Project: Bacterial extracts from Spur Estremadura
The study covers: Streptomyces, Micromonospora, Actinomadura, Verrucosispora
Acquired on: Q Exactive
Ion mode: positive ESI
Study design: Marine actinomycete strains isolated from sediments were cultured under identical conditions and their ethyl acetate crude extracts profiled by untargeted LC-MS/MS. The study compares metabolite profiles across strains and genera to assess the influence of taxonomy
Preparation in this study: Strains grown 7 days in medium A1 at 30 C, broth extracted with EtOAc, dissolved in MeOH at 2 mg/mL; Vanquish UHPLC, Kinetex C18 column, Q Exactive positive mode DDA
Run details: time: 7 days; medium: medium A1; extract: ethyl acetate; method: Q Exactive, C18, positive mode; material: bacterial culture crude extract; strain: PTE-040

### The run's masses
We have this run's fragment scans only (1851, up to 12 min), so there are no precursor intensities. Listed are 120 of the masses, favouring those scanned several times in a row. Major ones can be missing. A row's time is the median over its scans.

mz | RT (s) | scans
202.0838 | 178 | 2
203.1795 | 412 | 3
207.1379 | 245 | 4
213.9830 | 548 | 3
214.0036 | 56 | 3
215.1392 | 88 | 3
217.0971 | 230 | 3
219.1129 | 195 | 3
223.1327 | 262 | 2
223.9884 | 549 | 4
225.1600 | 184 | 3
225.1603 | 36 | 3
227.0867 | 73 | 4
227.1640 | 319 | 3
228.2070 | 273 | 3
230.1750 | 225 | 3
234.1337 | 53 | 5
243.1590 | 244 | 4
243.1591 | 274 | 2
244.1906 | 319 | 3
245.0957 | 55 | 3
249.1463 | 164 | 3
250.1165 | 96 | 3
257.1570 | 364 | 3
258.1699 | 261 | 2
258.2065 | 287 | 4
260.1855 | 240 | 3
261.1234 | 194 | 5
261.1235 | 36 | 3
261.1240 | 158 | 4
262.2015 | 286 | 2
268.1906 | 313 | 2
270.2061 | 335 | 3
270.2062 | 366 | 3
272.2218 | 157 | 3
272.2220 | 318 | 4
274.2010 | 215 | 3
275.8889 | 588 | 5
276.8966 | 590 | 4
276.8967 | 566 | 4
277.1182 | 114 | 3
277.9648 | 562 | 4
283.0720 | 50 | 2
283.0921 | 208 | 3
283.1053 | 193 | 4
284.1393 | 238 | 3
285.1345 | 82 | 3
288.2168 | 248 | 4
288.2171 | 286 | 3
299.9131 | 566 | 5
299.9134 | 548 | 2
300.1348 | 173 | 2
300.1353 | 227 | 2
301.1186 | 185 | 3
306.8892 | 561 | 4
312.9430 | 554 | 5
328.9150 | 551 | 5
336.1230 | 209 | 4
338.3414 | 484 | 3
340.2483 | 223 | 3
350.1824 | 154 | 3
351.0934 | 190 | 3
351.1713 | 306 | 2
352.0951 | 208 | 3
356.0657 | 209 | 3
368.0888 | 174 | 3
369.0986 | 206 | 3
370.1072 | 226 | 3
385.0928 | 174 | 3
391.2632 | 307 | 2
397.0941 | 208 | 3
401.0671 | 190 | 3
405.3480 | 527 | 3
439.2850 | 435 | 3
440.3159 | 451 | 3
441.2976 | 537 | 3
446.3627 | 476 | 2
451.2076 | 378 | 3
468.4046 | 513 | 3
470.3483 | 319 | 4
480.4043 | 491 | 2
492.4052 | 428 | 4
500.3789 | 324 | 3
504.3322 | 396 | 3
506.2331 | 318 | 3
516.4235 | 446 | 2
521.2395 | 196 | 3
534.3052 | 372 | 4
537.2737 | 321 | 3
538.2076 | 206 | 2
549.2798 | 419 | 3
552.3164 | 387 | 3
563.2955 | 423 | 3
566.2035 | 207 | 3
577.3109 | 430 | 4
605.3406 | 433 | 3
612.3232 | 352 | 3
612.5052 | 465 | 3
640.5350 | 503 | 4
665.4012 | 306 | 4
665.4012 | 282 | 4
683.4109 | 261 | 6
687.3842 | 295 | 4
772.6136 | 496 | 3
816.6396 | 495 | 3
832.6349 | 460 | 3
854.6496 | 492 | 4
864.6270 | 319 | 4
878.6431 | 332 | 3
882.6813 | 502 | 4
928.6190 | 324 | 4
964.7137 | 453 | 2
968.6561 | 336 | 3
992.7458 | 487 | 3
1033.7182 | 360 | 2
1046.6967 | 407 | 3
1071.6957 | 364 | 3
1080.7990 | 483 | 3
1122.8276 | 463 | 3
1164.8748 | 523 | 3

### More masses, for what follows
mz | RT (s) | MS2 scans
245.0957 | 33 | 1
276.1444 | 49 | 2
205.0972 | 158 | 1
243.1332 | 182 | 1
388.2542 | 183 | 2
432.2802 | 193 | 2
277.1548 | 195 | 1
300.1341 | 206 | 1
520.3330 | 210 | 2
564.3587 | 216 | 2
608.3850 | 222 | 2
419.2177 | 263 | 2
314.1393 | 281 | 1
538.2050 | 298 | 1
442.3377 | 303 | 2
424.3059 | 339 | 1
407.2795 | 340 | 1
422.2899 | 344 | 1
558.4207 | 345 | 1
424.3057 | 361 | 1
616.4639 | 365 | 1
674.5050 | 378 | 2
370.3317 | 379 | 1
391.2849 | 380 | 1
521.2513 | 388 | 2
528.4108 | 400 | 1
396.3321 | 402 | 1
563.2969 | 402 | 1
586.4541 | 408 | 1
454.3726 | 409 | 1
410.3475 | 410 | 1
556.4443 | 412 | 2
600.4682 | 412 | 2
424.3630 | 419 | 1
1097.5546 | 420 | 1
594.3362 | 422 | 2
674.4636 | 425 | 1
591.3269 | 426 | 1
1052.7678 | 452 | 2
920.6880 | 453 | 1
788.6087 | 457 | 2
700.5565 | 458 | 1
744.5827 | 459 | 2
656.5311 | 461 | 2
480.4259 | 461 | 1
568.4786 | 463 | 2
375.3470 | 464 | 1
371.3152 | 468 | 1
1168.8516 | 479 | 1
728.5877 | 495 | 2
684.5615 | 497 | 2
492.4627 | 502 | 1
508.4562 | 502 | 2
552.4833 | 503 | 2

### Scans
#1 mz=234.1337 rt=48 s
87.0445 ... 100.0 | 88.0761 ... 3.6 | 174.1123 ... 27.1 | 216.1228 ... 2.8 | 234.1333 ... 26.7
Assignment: Mass differences fit C2H4O2 to 174.1123. [M+H]+ of C10H19NO5; best candidate, uncertain: 2-[2-acetyloxyethyl(2-hydroxyethyl)amino]ethyl acetate, CC(=O)OCCN(CCO)CCOC(C)=O. Estimated probability 0.64. Likely class: Carboxylic acids and derivatives.
Possible structures for C10H19NO5 [M+H]+ (probability):
- 2-[2-acetyloxyethyl(2-hydroxyethyl)amino]ethyl acetate, CC(=O)OCCN(CCO)CCOC(C)=O, p=64%
- other, p=36%

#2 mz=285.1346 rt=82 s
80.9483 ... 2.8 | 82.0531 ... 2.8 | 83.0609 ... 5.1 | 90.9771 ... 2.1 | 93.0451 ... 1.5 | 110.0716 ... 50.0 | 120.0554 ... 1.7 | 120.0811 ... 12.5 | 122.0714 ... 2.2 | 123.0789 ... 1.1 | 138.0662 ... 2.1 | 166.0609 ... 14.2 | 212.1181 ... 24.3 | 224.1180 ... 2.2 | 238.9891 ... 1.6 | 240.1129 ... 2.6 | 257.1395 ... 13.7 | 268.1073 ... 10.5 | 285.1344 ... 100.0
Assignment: Mass differences fit NH3 to 268.1073, CO to 257.1395. Likely CYCLO(-HIS-PHE), O=C1NC(Cc2cnc[nH]2)C(=O)NC1Cc1ccccc1 or a close isomer (C15H16N4O2, [M+H]+). Estimated probability 0.71.

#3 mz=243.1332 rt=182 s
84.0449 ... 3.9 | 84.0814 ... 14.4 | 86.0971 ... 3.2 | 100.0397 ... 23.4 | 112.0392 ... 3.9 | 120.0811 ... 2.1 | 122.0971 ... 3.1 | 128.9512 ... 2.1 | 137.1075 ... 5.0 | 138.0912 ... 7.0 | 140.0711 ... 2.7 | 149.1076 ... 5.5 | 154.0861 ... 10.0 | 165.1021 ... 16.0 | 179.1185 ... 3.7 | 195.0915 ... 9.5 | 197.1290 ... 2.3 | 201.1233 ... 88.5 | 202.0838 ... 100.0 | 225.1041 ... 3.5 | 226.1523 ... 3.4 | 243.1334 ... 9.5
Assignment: Mass differences fit C2H2O to 201.1233. [M+H]+ of C11H18N2O4; best candidate, uncertain: UNII-73HDP58ZFK, CC(=O)N(O)CCCCCN1C(=O)CCC1=O. Estimated probability 0.63.
Possible structures for C11H18N2O4 [M+H]+ (probability):
- UNII-73HDP58ZFK, CC(=O)N(O)CCCCCN1C(=O)CCC1=O, p=63%
- other, p=37%

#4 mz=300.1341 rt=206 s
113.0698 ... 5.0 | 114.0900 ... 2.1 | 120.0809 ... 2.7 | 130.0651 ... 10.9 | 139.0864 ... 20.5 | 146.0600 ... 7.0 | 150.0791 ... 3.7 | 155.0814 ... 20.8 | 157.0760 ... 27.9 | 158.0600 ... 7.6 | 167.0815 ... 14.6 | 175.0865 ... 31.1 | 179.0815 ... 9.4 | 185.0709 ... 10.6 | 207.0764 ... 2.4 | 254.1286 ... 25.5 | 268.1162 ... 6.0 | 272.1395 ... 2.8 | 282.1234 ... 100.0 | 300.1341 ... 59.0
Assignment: Mass differences fit H2O to 282.1234, CH2O2 to 254.1286. Tentatively O=C1C2CC3(O)c4ccccc4NC3N2C(=O)C2CCCN12 or a related isomer (C16H17N3O3, [M+H]+). Estimated probability 0.52.

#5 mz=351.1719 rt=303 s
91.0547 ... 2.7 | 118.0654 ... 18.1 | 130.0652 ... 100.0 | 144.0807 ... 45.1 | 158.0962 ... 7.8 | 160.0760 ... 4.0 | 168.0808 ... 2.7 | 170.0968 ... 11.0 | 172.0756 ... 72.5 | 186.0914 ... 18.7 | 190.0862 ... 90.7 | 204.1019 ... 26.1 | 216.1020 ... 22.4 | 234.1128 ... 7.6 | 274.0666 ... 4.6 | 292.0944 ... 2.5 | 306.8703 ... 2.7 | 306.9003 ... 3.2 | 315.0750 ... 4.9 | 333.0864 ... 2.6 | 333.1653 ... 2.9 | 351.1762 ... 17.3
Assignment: Tentatively OCCc1c(C(c2c[nH]c3ccccc23)C(O)CO)[nH]c2ccccc12 or a related isomer (C21H22N2O3, [M+H]+). Estimated probability 0.50.
Possible structures for C21H22N2O3 [M+H]+ (probability):
- OCCc1c(C(c2c[nH]c3ccccc23)C(O)CO)[nH]c2ccccc12, p=39%
- 5,5-bis(1H-indol-3-yl)pentane-1,2,3-triol, OCC(O)C(O)CC(c1c[nH]c2ccccc12)c1c[nH]c2ccccc12, p=14%
- other, p=47%

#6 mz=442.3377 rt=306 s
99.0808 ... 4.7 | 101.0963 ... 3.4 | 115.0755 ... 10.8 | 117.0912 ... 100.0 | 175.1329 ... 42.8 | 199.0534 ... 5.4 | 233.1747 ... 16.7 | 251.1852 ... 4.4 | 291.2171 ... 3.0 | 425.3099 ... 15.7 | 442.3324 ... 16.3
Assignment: Mass differences fit NH3 to 425.3099. Likely PPG (7), CC(O)COC(C)COC(C)COC(C)COC(C)COC(C)COC(C)CO (C21H44O8, [M+NH4]+). Estimated probability 0.76.
Possible structures for C21H44O8 [M+NH4]+ (probability):
- PPG (7), CC(O)COC(C)COC(C)COC(C)COC(C)COC(C)COC(C)CO, p=76%
- CC(O)COCC(C)OCC(C)OCC(C)OCC(C)OCC(C)OCC(C)O, p=4%
- other, p=20%

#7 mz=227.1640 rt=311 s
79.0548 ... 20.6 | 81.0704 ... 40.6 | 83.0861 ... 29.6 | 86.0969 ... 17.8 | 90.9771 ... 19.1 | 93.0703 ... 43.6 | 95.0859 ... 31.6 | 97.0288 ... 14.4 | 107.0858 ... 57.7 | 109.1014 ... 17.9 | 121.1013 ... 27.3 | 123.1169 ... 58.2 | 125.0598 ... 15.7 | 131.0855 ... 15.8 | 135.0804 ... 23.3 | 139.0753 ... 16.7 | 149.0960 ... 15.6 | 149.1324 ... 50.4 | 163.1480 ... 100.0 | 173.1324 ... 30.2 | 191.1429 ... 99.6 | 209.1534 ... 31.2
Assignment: Putatively 2-(7-hydroxy-6-methyloctyl)-2H-furan-5-one (C13H22O3, [M+H]+): CC(O)C(C)CCCCCC1C=CC(=O)O1

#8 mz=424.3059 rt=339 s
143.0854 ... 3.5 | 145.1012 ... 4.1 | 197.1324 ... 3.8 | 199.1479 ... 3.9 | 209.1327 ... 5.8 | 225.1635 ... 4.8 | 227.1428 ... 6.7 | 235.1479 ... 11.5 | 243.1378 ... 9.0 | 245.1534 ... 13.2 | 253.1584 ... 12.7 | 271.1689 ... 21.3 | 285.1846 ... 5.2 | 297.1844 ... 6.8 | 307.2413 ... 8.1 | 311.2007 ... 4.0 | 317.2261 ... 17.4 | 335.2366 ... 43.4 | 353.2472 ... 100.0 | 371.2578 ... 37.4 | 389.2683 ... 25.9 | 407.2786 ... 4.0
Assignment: Mass differences fit H2O + NH3 to 389.2683. [M+NH4]+ of C24H38O5; best candidate, uncertain: 7-Ketodeoxycholic acid, CC(CCC(=O)O)C1CCC2C3C(=O)CC4CC(O)CCC4(C)C3CC(O)C12C. Estimated probability 0.66. Likely class: Steroids and steroid derivatives.
Possible structures for C24H38O5 [M+NH4]+ (probability):
- 7-Ketodeoxycholic acid, CC(CCC(=O)O)C1CCC2C3C(=O)CC4CC(O)CCC4(C)C3CC(O)C12C, p=66%
- other, p=34%

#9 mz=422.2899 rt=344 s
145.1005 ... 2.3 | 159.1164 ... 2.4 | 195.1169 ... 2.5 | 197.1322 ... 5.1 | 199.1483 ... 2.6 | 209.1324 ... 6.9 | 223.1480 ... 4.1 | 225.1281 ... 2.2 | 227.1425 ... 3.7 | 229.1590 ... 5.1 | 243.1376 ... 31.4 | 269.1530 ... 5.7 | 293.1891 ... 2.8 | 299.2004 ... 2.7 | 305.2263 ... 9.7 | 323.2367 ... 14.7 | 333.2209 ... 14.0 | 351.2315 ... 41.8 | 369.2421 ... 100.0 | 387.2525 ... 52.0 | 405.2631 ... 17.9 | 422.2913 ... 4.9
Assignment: Mass differences fit NH3 to 405.2631, H2O + NH3 to 387.2525. Tentatively 3a-7,12-diketo-cholanic-acid, CC(CCC(=O)O)C1CCC2C3C(=O)CC4CC(O)CCC4(C)C3CC(=O)C12C or a related isomer (C24H36O5, [M+NH4]+). Estimated probability 0.70.
Possible structures for C24H36O5 [M+NH4]+ (probability):
- 3a-7,12-diketo-cholanic-acid, CC(CCC(=O)O)C1CCC2C3C(=O)CC4CC(O)CCC4(C)C3CC(=O)C12C, p=46%
- other, p=54%

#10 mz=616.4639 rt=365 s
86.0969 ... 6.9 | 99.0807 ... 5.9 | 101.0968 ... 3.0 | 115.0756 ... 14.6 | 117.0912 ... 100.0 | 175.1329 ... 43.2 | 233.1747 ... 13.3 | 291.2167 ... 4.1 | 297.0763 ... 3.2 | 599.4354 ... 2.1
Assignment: [M+NH4]+ of C30H62O11: PPG (10), CC(O)COC(C)COC(C)COC(C)COC(C)COC(C)COC(C)COC(C)COC(C)COC(C)CO, or an isomer much like it. Estimated probability 0.94.
Possible structures for C30H62O11 [M+NH4]+ (probability):
- PPG (10), CC(O)COC(C)COC(C)COC(C)COC(C)COC(C)COC(C)COC(C)COC(C)COC(C)CO, p=48%
- CC(O)COC(C)COC(C)COC(C)COC(C)COCC(C)OCC(C)OCC(C)OCC(C)OCC(C)O, p=10%
- other, p=42%

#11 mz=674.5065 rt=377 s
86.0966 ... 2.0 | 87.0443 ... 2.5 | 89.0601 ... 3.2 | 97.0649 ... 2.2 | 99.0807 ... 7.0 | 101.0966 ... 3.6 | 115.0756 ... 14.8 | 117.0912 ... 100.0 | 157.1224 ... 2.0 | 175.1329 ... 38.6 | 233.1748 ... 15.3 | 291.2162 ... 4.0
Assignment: Likely PPG (11), CC(O)COC(C)COC(C)COC(C)COC(C)COC(C)COC(C)COC(C)COC(C)COC(C)COC(C)CO (C33H68O12, [M+NH4]+). Estimated probability 0.71. Likely class: Organooxygen compounds.
Possible structures for C33H68O12 [M+NH4]+ (probability):
- PPG (11), CC(O)COC(C)COC(C)COC(C)COC(C)COC(C)COC(C)COC(C)COC(C)COC(C)COC(C)CO, p=71%
- other, p=29%

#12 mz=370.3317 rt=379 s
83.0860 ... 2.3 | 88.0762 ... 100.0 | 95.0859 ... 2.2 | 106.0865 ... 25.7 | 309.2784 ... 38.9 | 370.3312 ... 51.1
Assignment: Lipid FA 18:1 amide of diethanolamine (C22H43NO3, [M+H]+); chains and positions are not fixed. Estimated probability 0.97.

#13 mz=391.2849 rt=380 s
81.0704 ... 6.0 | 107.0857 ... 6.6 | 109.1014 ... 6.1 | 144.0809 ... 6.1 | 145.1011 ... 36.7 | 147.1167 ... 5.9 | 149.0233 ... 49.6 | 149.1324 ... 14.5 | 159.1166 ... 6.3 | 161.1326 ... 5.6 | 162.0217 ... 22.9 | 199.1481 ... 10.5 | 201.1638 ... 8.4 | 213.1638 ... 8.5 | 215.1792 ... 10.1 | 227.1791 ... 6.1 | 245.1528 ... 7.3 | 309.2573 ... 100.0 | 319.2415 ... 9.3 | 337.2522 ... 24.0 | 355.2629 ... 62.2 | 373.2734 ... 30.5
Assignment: [M+H]+, C24H38O4, CC(CCC(=O)O)C1CCC2C3CCC4CC(O)CCC4(C)C3CC(=O)C12C, 12-Ketolithocholic acid [level 2]

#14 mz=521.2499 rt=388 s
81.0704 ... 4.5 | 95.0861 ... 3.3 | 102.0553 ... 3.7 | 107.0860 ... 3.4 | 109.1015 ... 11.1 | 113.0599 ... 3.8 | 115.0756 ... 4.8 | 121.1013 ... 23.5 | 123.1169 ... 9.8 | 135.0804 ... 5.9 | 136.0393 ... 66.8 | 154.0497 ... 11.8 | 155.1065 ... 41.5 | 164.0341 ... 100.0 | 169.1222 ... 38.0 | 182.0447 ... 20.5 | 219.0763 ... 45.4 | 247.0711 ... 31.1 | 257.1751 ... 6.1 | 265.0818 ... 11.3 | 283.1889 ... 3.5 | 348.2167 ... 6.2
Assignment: Level 3: C26H36N2O9 | [M+H]+ | Antimycin A3 or isomer | CCCCC1C(=O)OC(C)C(NC(=O)c2cccc(NC=O)c2O)C(=O)OC(C)C1OC(=O)CC(C)C

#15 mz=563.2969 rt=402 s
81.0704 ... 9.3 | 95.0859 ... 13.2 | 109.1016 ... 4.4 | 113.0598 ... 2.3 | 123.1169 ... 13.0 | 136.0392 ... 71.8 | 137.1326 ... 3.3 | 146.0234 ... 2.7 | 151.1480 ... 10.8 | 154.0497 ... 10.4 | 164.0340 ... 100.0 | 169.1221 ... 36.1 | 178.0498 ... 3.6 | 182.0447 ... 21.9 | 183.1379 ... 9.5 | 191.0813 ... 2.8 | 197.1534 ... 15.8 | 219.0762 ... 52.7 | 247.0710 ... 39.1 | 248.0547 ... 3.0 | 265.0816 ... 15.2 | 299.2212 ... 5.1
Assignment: Tentatively CCC(C)CCCC1C(=O)OC(C)C(NC(=O)c2cccc(NC=O)c2O)C(=O)OC(C)C1OC(=O)CC(C)C or a related isomer (C29H42N2O9, [M+H]+). Estimated probability 0.52. Likely class: Benzene and substituted derivatives.

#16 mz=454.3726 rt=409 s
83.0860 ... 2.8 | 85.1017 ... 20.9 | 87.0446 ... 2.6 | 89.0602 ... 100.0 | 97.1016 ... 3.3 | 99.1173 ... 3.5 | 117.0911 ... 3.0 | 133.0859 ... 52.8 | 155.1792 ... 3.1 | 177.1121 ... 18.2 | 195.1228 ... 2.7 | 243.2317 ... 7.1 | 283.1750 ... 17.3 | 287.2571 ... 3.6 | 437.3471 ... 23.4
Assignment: Mass differences fit NH3 to 437.3471. Tentatively CCCCCCCCCCCOCCOCCOCCOCCOCCOCCO or a related isomer (C23H48O7, [M+NH4]+). Estimated probability 0.66.

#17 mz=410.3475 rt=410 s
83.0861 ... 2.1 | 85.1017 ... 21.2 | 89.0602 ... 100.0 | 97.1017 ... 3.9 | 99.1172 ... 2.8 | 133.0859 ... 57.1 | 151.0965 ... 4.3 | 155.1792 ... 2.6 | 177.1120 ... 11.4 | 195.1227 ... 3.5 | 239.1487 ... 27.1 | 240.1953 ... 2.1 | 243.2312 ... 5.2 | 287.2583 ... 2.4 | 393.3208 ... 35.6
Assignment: Mass differences fit NH3 to 393.3208. Tentatively 2-[2-[2-[2-(2-undecoxyethoxy)ethoxy]ethoxy]ethoxy]ethanol, CCCCCCCCCCCOCCOCCOCCOCCOCCO or a related isomer (C21H44O6, [M+NH4]+). Estimated probability 0.66.

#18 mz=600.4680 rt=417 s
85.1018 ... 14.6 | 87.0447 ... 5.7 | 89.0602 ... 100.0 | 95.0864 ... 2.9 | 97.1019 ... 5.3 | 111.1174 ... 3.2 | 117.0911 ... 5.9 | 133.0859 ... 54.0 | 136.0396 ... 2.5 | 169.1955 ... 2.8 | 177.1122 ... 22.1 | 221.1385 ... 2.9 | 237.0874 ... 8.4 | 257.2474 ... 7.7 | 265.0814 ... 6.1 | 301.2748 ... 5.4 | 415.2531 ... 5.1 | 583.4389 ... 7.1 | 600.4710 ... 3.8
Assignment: [M+NH4]+ of C30H62O10. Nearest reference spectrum Polidocanol, CCCCCCCCCCCCOCCOCCOCCOCCOCCOCCOCCOCCOCCO; the fit is partial, so an isomer is as likely. Chain isomers are possible.

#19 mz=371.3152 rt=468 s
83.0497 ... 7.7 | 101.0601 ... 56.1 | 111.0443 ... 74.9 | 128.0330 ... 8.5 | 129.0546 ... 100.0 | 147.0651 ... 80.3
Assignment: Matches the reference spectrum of Di(2-ethylhexyl) adipate. Formula C22H42O4, ion [M+H]+, structure CCCCC(CC)COC(=O)CCCCC(=O)OCC(CC)CCCC.

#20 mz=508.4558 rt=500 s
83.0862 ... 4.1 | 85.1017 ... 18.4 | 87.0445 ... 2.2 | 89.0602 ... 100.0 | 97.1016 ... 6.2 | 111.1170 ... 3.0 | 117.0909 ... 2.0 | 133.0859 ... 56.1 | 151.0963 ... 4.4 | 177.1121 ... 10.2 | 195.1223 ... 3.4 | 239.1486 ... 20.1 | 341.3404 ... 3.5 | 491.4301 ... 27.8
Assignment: Mass differences fit NH3 to 491.4301. Tentatively 2-[2-[2-[2-(2-octadecoxyethoxy)ethoxy]ethoxy]ethoxy]ethanol, CCCCCCCCCCCCCCCCCCOCCOCCOCCOCCOCCO or a related isomer (C28H58O6, [M+NH4]+). Estimated probability 0.60.

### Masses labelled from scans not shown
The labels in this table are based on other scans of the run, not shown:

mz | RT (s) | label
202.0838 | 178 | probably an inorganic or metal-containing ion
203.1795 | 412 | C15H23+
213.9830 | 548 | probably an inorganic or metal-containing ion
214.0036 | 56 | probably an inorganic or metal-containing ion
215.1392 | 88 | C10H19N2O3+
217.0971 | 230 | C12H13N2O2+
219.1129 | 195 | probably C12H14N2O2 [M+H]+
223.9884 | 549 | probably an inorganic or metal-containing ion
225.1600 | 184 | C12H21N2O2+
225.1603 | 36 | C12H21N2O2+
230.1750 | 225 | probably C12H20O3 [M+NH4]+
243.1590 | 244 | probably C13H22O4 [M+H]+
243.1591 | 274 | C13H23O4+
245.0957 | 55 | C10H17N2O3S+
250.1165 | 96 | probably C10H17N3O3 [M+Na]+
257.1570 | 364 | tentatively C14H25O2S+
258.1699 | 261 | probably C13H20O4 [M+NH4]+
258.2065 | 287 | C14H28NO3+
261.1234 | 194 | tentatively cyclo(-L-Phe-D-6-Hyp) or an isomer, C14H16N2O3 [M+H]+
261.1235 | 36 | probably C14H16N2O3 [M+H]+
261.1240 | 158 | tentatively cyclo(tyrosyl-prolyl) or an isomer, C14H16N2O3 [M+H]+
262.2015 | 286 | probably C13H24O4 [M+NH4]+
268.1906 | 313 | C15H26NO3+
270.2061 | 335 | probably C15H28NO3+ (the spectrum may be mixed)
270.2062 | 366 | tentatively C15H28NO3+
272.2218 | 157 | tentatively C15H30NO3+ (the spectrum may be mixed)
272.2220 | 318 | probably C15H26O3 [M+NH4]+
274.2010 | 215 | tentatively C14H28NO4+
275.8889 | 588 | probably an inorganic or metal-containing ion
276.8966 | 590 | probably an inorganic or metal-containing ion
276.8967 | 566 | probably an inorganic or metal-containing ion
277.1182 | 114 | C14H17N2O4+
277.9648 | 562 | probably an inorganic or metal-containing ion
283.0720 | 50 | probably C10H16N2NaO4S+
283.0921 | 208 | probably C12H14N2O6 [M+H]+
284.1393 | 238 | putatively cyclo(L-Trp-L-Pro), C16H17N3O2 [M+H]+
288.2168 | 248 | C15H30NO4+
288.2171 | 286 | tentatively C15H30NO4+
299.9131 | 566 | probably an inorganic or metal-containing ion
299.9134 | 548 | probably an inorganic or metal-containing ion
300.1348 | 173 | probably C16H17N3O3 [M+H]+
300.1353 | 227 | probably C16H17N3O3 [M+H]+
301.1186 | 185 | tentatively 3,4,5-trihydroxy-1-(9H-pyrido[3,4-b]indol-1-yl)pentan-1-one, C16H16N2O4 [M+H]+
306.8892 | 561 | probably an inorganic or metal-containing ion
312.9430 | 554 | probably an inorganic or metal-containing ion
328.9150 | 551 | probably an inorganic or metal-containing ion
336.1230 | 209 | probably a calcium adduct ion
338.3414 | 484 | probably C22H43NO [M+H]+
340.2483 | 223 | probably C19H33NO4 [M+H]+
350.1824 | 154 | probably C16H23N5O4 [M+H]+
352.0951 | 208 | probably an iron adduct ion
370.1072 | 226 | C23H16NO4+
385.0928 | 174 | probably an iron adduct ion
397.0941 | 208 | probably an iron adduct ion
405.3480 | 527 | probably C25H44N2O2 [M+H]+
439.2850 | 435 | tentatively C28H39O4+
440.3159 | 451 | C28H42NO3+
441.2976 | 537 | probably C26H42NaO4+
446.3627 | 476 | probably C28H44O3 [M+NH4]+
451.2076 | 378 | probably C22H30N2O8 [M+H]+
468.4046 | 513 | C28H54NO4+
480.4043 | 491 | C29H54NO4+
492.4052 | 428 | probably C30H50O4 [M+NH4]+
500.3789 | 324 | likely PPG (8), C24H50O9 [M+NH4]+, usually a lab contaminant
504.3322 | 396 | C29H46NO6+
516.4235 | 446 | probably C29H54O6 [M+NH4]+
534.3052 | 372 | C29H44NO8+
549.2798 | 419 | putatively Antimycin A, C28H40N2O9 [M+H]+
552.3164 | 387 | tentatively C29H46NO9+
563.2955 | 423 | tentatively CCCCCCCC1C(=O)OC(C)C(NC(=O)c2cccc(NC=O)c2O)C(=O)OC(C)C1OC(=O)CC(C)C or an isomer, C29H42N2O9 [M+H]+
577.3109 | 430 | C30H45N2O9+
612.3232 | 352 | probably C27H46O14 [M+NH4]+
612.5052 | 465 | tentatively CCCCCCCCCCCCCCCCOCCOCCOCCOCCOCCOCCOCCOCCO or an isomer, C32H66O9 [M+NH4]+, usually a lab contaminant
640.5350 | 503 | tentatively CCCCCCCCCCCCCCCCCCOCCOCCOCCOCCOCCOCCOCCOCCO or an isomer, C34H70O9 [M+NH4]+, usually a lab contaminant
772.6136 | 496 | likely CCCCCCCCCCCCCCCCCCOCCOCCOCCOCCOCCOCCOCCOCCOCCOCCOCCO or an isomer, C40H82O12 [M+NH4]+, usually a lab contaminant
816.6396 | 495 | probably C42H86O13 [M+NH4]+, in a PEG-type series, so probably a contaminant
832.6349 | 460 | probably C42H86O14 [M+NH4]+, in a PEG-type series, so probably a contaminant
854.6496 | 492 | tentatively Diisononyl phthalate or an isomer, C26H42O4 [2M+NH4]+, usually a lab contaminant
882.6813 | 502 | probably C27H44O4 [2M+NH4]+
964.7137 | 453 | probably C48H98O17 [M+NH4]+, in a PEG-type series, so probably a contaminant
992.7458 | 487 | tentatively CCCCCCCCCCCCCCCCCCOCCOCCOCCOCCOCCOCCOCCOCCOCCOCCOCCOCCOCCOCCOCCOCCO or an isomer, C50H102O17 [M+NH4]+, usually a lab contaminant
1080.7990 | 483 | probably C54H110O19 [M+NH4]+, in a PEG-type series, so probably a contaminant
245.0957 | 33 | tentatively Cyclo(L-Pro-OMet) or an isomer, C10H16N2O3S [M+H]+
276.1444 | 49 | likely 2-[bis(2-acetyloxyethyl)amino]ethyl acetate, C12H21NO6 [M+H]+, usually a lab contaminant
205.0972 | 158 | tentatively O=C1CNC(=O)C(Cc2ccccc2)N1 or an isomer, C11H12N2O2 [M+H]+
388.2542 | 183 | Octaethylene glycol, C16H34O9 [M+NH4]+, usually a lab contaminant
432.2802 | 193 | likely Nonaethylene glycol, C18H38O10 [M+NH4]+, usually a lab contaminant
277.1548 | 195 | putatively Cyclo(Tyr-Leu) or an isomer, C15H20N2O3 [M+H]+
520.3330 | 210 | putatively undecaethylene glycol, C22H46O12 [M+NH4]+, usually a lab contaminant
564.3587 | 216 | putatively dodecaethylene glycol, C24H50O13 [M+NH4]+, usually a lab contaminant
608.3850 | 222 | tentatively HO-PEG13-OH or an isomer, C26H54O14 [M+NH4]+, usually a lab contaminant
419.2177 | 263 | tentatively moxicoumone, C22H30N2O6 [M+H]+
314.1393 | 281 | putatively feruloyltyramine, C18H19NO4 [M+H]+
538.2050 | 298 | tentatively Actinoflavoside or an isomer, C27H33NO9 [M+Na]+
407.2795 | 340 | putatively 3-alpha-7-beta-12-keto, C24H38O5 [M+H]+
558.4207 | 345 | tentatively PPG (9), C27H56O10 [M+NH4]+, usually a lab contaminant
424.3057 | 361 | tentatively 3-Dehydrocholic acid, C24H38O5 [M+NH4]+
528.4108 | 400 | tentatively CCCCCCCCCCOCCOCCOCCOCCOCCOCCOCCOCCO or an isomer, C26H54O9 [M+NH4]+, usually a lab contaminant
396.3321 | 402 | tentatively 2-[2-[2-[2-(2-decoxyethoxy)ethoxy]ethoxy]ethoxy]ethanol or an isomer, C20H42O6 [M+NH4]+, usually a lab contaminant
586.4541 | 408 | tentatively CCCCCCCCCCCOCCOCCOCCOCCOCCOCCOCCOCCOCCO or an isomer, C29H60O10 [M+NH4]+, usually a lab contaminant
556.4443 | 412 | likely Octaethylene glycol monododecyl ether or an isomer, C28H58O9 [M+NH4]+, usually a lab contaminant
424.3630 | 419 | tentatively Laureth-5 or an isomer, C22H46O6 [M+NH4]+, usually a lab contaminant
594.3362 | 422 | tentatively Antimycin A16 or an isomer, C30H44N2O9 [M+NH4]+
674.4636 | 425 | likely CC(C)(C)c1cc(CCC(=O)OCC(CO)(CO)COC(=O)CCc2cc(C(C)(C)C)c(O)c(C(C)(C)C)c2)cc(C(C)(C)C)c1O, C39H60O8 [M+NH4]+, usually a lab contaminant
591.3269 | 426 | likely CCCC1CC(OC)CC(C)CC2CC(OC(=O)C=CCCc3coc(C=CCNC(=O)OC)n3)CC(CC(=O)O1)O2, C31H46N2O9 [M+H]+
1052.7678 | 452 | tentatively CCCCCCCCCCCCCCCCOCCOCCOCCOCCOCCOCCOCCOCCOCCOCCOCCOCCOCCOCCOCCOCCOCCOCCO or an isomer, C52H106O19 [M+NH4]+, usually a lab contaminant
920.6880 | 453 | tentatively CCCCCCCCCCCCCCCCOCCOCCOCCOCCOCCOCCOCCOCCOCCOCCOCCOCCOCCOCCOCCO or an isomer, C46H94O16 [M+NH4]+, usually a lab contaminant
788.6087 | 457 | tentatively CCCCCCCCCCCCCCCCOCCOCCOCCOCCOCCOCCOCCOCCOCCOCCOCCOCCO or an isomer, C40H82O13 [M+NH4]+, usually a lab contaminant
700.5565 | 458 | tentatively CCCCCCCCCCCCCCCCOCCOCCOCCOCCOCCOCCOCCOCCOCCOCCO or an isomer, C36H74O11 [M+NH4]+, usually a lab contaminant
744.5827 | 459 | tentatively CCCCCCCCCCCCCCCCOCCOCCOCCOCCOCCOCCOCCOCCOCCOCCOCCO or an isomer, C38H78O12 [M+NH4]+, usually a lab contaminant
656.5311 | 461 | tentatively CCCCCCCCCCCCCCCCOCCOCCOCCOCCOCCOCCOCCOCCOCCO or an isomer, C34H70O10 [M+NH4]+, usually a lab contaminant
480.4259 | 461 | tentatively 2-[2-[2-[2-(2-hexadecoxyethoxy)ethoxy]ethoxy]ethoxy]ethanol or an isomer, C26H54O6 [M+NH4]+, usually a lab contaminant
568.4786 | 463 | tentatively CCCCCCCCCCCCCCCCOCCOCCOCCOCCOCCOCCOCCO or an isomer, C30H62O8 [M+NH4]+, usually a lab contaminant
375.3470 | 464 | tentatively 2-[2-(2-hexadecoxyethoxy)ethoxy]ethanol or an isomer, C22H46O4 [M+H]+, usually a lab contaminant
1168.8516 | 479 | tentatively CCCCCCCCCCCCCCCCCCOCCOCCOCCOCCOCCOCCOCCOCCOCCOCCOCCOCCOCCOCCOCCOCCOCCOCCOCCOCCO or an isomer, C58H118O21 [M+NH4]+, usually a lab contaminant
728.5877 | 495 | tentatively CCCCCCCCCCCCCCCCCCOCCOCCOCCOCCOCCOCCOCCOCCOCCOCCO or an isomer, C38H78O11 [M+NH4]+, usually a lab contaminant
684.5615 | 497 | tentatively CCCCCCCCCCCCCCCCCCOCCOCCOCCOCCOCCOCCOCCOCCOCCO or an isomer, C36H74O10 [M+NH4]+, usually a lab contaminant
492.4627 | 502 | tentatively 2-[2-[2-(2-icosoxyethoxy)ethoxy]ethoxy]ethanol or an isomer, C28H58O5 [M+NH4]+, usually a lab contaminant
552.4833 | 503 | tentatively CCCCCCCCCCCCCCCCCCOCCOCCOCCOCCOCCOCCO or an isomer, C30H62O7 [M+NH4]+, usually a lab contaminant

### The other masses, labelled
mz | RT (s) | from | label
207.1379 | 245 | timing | probably [M+H-2H2O]+ of the molecule that gives 243.1590 (C13H22O4)
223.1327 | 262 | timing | probably [M+H-H2O]+ of the molecule that gives 258.1699 (C13H20O4)
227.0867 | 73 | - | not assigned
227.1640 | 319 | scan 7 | putatively 2-(7-hydroxy-6-methyloctyl)-2H-furan-5-one, C13H22O3 [M+H]+
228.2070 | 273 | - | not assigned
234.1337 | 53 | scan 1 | tentatively 2-[2-acetyloxyethyl(2-hydroxyethyl)amino]ethyl acetate, C10H19NO5 [M+H]+
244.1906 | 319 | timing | probably [M+NH4]+ of the molecule that gives 227.1640 (putatively 2-(7-hydroxy-6-methyloctyl)-2H-furan-5-one)
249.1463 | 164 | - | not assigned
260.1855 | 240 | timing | probably [M+NH4]+ of the molecule that gives 243.1590 (C13H22O4)
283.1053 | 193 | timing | probably [M+Na]+ of the molecule that gives 261.1234 (tentatively cyclo(-L-Phe-D-6-Hyp) or an isomer)
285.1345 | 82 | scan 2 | likely CYCLO(-HIS-PHE) or an isomer, C15H16N4O2 [M+H]+
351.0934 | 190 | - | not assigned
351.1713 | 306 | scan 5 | tentatively OCCc1c(C(c2c[nH]c3ccccc23)C(O)CO)[nH]c2ccccc12 or an isomer, C21H22N2O3 [M+H]+
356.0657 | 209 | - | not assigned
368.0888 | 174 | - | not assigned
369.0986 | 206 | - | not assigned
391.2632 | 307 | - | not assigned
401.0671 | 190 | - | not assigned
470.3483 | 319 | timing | probably [2M+NH4]+ of the molecule that gives 227.1640 (putatively 2-(7-hydroxy-6-methyloctyl)-2H-furan-5-one)
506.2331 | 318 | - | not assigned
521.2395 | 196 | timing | probably [2M+H]+ of the molecule that gives 261.1234 (tentatively cyclo(-L-Phe-D-6-Hyp) or an isomer)
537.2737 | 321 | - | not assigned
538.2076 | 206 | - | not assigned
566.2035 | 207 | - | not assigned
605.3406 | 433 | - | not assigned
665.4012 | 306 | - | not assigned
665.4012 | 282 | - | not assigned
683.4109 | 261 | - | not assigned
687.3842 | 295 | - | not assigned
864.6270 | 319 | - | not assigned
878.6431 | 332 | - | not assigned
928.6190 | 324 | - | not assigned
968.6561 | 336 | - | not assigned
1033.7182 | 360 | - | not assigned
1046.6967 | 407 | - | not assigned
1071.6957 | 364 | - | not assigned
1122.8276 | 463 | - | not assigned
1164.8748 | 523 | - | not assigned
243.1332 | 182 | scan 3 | tentatively UNII-73HDP58ZFK, C11H18N2O4 [M+H]+
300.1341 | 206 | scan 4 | tentatively O=C1C2CC3(O)c4ccccc4NC3N2C(=O)C2CCCN12 or an isomer, C16H17N3O3 [M+H]+
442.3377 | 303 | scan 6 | likely PPG (7), C21H44O8 [M+NH4]+, usually a lab contaminant
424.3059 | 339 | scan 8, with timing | tentatively 7-Ketodeoxycholic acid, C24H38O5 [M+NH4]+, though it may just be [M+NH4]+ of the molecule that gives 407.2795 (putatively 3-alpha-7-beta-12-keto)
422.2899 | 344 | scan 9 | tentatively 3a-7,12-diketo-cholanic-acid or an isomer, C24H36O5 [M+NH4]+
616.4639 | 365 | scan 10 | PPG (10) or an isomer, C30H62O11 [M+NH4]+, usually a lab contaminant
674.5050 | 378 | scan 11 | likely PPG (11), C33H68O12 [M+NH4]+, usually a lab contaminant
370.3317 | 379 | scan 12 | FA 18:1 amide of diethanolamine, C22H43NO3 [M+H]+, usually a lab contaminant
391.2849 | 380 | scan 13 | putatively 12-Ketolithocholic acid, C24H38O4 [M+H]+
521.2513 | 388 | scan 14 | tentatively Antimycin A3 or an isomer, C26H36N2O9 [M+H]+
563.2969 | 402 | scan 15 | tentatively CCC(C)CCCC1C(=O)OC(C)C(NC(=O)c2cccc(NC=O)c2O)C(=O)OC(C)C1OC(=O)CC(C)C or an isomer, C29H42N2O9 [M+H]+
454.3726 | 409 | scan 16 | tentatively CCCCCCCCCCCOCCOCCOCCOCCOCCOCCO or an isomer, C23H48O7 [M+NH4]+, usually a lab contaminant
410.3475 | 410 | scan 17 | tentatively 2-[2-[2-[2-(2-undecoxyethoxy)ethoxy]ethoxy]ethoxy]ethanol or an isomer, C21H44O6 [M+NH4]+, usually a lab contaminant
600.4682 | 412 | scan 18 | tentatively Polidocanol or an isomer, C30H62O10 [M+NH4]+, usually a lab contaminant
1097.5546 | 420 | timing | probably [2M+H]+ of the molecule that gives 549.2798 (putatively Antimycin A)
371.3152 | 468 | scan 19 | putatively Di(2-ethylhexyl) adipate, C22H42O4 [M+H]+, usually a lab contaminant
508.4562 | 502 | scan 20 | tentatively 2-[2-[2-[2-(2-octadecoxyethoxy)ethoxy]ethoxy]ethoxy]ethanol or an isomer, C28H58O6 [M+NH4]+, usually a lab contaminant

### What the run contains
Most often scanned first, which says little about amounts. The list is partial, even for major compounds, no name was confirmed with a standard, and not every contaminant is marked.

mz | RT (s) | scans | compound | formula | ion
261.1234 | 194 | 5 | tentatively cyclo(-L-Phe-D-6-Hyp) or an isomer | C14H16N2O3 | [M+H]+
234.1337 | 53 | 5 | tentatively 2-[2-acetyloxyethyl(2-hydroxyethyl)amino]ethyl acetate | C10H19NO5 | [M+H]+
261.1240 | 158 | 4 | tentatively cyclo(tyrosyl-prolyl) or an isomer | C14H16N2O3 | [M+H]+
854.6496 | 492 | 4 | tentatively Diisononyl phthalate or an isomer, usually a lab contaminant | C26H42O4 | [2M+NH4]+
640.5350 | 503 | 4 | tentatively CCCCCCCCCCCCCCCCCCOCCOCCOCCOCCOCCOCCOCCOCCO or an isomer, usually a lab contaminant | C34H70O9 | [M+NH4]+
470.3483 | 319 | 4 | putatively 2-(7-hydroxy-6-methyloctyl)-2H-furan-5-one | C13H22O3 | probably [2M+NH4]+
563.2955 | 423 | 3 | tentatively CCCCCCCC1C(=O)OC(C)C(NC(=O)c2cccc(NC=O)c2O)C(=O)OC(C)C1OC(=O)CC(C)C or an isomer | C29H42N2O9 | [M+H]+
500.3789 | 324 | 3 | likely PPG (8), usually a lab contaminant | C24H50O9 | [M+NH4]+
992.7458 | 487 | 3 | tentatively CCCCCCCCCCCCCCCCCCOCCOCCOCCOCCOCCOCCOCCOCCOCCOCCOCCOCCOCCOCCOCCOCCO or an isomer, usually a lab contaminant | C50H102O17 | [M+NH4]+
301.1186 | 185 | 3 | tentatively 3,4,5-trihydroxy-1-(9H-pyrido[3,4-b]indol-1-yl)pentan-1-one | C16H16N2O4 | [M+H]+
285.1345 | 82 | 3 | likely CYCLO(-HIS-PHE) or an isomer | C15H16N4O2 | [M+H]+
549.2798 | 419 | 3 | putatively Antimycin A | C28H40N2O9 | [M+H]+
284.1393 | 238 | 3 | putatively cyclo(L-Trp-L-Pro) | C16H17N3O2 | [M+H]+
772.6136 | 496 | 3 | likely CCCCCCCCCCCCCCCCCCOCCOCCOCCOCCOCCOCCOCCOCCOCCOCCOCCO or an isomer, usually a lab contaminant | C40H82O12 | [M+NH4]+
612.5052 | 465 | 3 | tentatively CCCCCCCCCCCCCCCCOCCOCCOCCOCCOCCOCCOCCOCCO or an isomer, usually a lab contaminant | C32H66O9 | [M+NH4]+
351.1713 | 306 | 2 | tentatively OCCc1c(C(c2c[nH]c3ccccc23)C(O)CO)[nH]c2ccccc12 or an isomer | C21H22N2O3 | [M+H]+
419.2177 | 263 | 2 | tentatively moxicoumone | C22H30N2O6 | [M+H]+
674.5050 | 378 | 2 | likely PPG (11), usually a lab contaminant | C33H68O12 | [M+NH4]+
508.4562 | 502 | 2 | tentatively 2-[2-[2-[2-(2-octadecoxyethoxy)ethoxy]ethoxy]ethoxy]ethanol or an isomer, usually a lab contaminant | C28H58O6 | [M+NH4]+
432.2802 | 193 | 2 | likely Nonaethylene glycol, usually a lab contaminant | C18H38O10 | [M+NH4]+
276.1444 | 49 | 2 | likely 2-[bis(2-acetyloxyethyl)amino]ethyl acetate, usually a lab contaminant | C12H21NO6 | [M+H]+
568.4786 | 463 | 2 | tentatively CCCCCCCCCCCCCCCCOCCOCCOCCOCCOCCOCCOCCO or an isomer, usually a lab contaminant | C30H62O8 | [M+NH4]+
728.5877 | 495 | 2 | tentatively CCCCCCCCCCCCCCCCCCOCCOCCOCCOCCOCCOCCOCCOCCOCCOCCO or an isomer, usually a lab contaminant | C38H78O11 | [M+NH4]+
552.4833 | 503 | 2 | tentatively CCCCCCCCCCCCCCCCCCOCCOCCOCCOCCOCCOCCO or an isomer, usually a lab contaminant | C30H62O7 | [M+NH4]+
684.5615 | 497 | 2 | tentatively CCCCCCCCCCCCCCCCCCOCCOCCOCCOCCOCCOCCOCCOCCOCCO or an isomer, usually a lab contaminant | C36H74O10 | [M+NH4]+
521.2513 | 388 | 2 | tentatively Antimycin A3 or an isomer | C26H36N2O9 | [M+H]+
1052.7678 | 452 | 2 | tentatively CCCCCCCCCCCCCCCCOCCOCCOCCOCCOCCOCCOCCOCCOCCOCCOCCOCCOCCOCCOCCOCCOCCOCCO or an isomer, usually a lab contaminant | C52H106O19 | [M+NH4]+
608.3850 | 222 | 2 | tentatively HO-PEG13-OH or an isomer, usually a lab contaminant | C26H54O14 | [M+NH4]+
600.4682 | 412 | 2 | tentatively Polidocanol or an isomer, usually a lab contaminant | C30H62O10 | [M+NH4]+
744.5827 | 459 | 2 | tentatively CCCCCCCCCCCCCCCCOCCOCCOCCOCCOCCOCCOCCOCCOCCOCCOCCO or an isomer, usually a lab contaminant | C38H78O12 | [M+NH4]+
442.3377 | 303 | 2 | likely PPG (7), usually a lab contaminant | C21H44O8 | [M+NH4]+
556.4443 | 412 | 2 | likely Octaethylene glycol monododecyl ether or an isomer, usually a lab contaminant | C28H58O9 | [M+NH4]+
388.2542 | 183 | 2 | Octaethylene glycol, usually a lab contaminant | C16H34O9 | [M+NH4]+
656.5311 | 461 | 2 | tentatively CCCCCCCCCCCCCCCCOCCOCCOCCOCCOCCOCCOCCOCCOCCO or an isomer, usually a lab contaminant | C34H70O10 | [M+NH4]+
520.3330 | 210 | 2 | putatively undecaethylene glycol, usually a lab contaminant | C22H46O12 | [M+NH4]+
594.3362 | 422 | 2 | tentatively Antimycin A16 or an isomer | C30H44N2O9 | [M+NH4]+
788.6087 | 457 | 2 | tentatively CCCCCCCCCCCCCCCCOCCOCCOCCOCCOCCOCCOCCOCCOCCOCCOCCOCCO or an isomer, usually a lab contaminant | C40H82O13 | [M+NH4]+
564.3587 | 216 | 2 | putatively dodecaethylene glycol, usually a lab contaminant | C24H50O13 | [M+NH4]+
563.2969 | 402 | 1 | tentatively CCC(C)CCCC1C(=O)OC(C)C(NC(=O)c2cccc(NC=O)c2O)C(=O)OC(C)C1OC(=O)CC(C)C or an isomer | C29H42N2O9 | [M+H]+
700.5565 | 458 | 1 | tentatively CCCCCCCCCCCCCCCCOCCOCCOCCOCCOCCOCCOCCOCCOCCOCCO or an isomer, usually a lab contaminant | C36H74O11 | [M+NH4]+
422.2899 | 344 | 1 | tentatively 3a-7,12-diketo-cholanic-acid or an isomer | C24H36O5 | [M+NH4]+
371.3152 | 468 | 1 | putatively Di(2-ethylhexyl) adipate, usually a lab contaminant | C22H42O4 | [M+H]+
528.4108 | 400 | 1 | tentatively CCCCCCCCCCOCCOCCOCCOCCOCCOCCOCCOCCO or an isomer, usually a lab contaminant | C26H54O9 | [M+NH4]+
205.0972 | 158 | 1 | tentatively O=C1CNC(=O)C(Cc2ccccc2)N1 or an isomer | C11H12N2O2 | [M+H]+
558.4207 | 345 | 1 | tentatively PPG (9), usually a lab contaminant | C27H56O10 | [M+NH4]+
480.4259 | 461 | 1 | tentatively 2-[2-[2-[2-(2-hexadecoxyethoxy)ethoxy]ethoxy]ethoxy]ethanol or an isomer, usually a lab contaminant | C26H54O6 | [M+NH4]+
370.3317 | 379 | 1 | FA 18:1 amide of diethanolamine, usually a lab contaminant | C22H43NO3 | [M+H]+
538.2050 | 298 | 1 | tentatively Actinoflavoside or an isomer | C27H33NO9 | [M+Na]+
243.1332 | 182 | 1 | tentatively UNII-73HDP58ZFK | C11H18N2O4 | [M+H]+
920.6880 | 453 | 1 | tentatively CCCCCCCCCCCCCCCCOCCOCCOCCOCCOCCOCCOCCOCCOCCOCCOCCOCCOCCOCCOCCO or an isomer, usually a lab contaminant | C46H94O16 | [M+NH4]+
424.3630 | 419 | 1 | tentatively Laureth-5 or an isomer, usually a lab contaminant | C22H46O6 | [M+NH4]+
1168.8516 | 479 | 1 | tentatively CCCCCCCCCCCCCCCCCCOCCOCCOCCOCCOCCOCCOCCOCCOCCOCCOCCOCCOCCOCCOCCOCCOCCOCCOCCOCCO or an isomer, usually a lab contaminant | C58H118O21 | [M+NH4]+
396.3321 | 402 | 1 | tentatively 2-[2-[2-[2-(2-decoxyethoxy)ethoxy]ethoxy]ethoxy]ethanol or an isomer, usually a lab contaminant | C20H42O6 | [M+NH4]+
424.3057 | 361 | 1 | tentatively 3-Dehydrocholic acid | C24H38O5 | [M+NH4]+
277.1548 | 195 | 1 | putatively Cyclo(Tyr-Leu) or an isomer | C15H20N2O3 | [M+H]+
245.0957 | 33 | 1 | tentatively Cyclo(L-Pro-OMet) or an isomer | C10H16N2O3S | [M+H]+
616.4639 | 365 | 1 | PPG (10) or an isomer, usually a lab contaminant | C30H62O11 | [M+NH4]+
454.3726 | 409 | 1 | tentatively CCCCCCCCCCCOCCOCCOCCOCCOCCOCCO or an isomer, usually a lab contaminant | C23H48O7 | [M+NH4]+
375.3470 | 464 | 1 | tentatively 2-[2-(2-hexadecoxyethoxy)ethoxy]ethanol or an isomer, usually a lab contaminant | C22H46O4 | [M+H]+
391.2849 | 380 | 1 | putatively 12-Ketolithocholic acid | C24H38O4 | [M+H]+
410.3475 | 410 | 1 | tentatively 2-[2-[2-[2-(2-undecoxyethoxy)ethoxy]ethoxy]ethoxy]ethanol or an isomer, usually a lab contaminant | C21H44O6 | [M+NH4]+
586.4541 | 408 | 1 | tentatively CCCCCCCCCCCOCCOCCOCCOCCOCCOCCOCCOCCOCCO or an isomer, usually a lab contaminant | C29H60O10 | [M+NH4]+
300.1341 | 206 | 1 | tentatively O=C1C2CC3(O)c4ccccc4NC3N2C(=O)C2CCCN12 or an isomer | C16H17N3O3 | [M+H]+
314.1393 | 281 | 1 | putatively feruloyltyramine | C18H19NO4 | [M+H]+
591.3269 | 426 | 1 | likely CCCC1CC(OC)CC(C)CC2CC(OC(=O)C=CCCc3coc(C=CCNC(=O)OC)n3)CC(CC(=O)O1)O2 | C31H46N2O9 | [M+H]+
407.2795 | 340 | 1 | putatively 3-alpha-7-beta-12-keto | C24H38O5 | [M+H]+
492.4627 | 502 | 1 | tentatively 2-[2-[2-(2-icosoxyethoxy)ethoxy]ethoxy]ethanol or an isomer, usually a lab contaminant | C28H58O5 | [M+NH4]+
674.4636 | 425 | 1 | likely CC(C)(C)c1cc(CCC(=O)OCC(CO)(CO)COC(=O)CCc2cc(C(C)(C)C)c(O)c(C(C)(C)C)c2)cc(C(C)(C)C)c1O, usually a lab contaminant | C39H60O8 | [M+NH4]+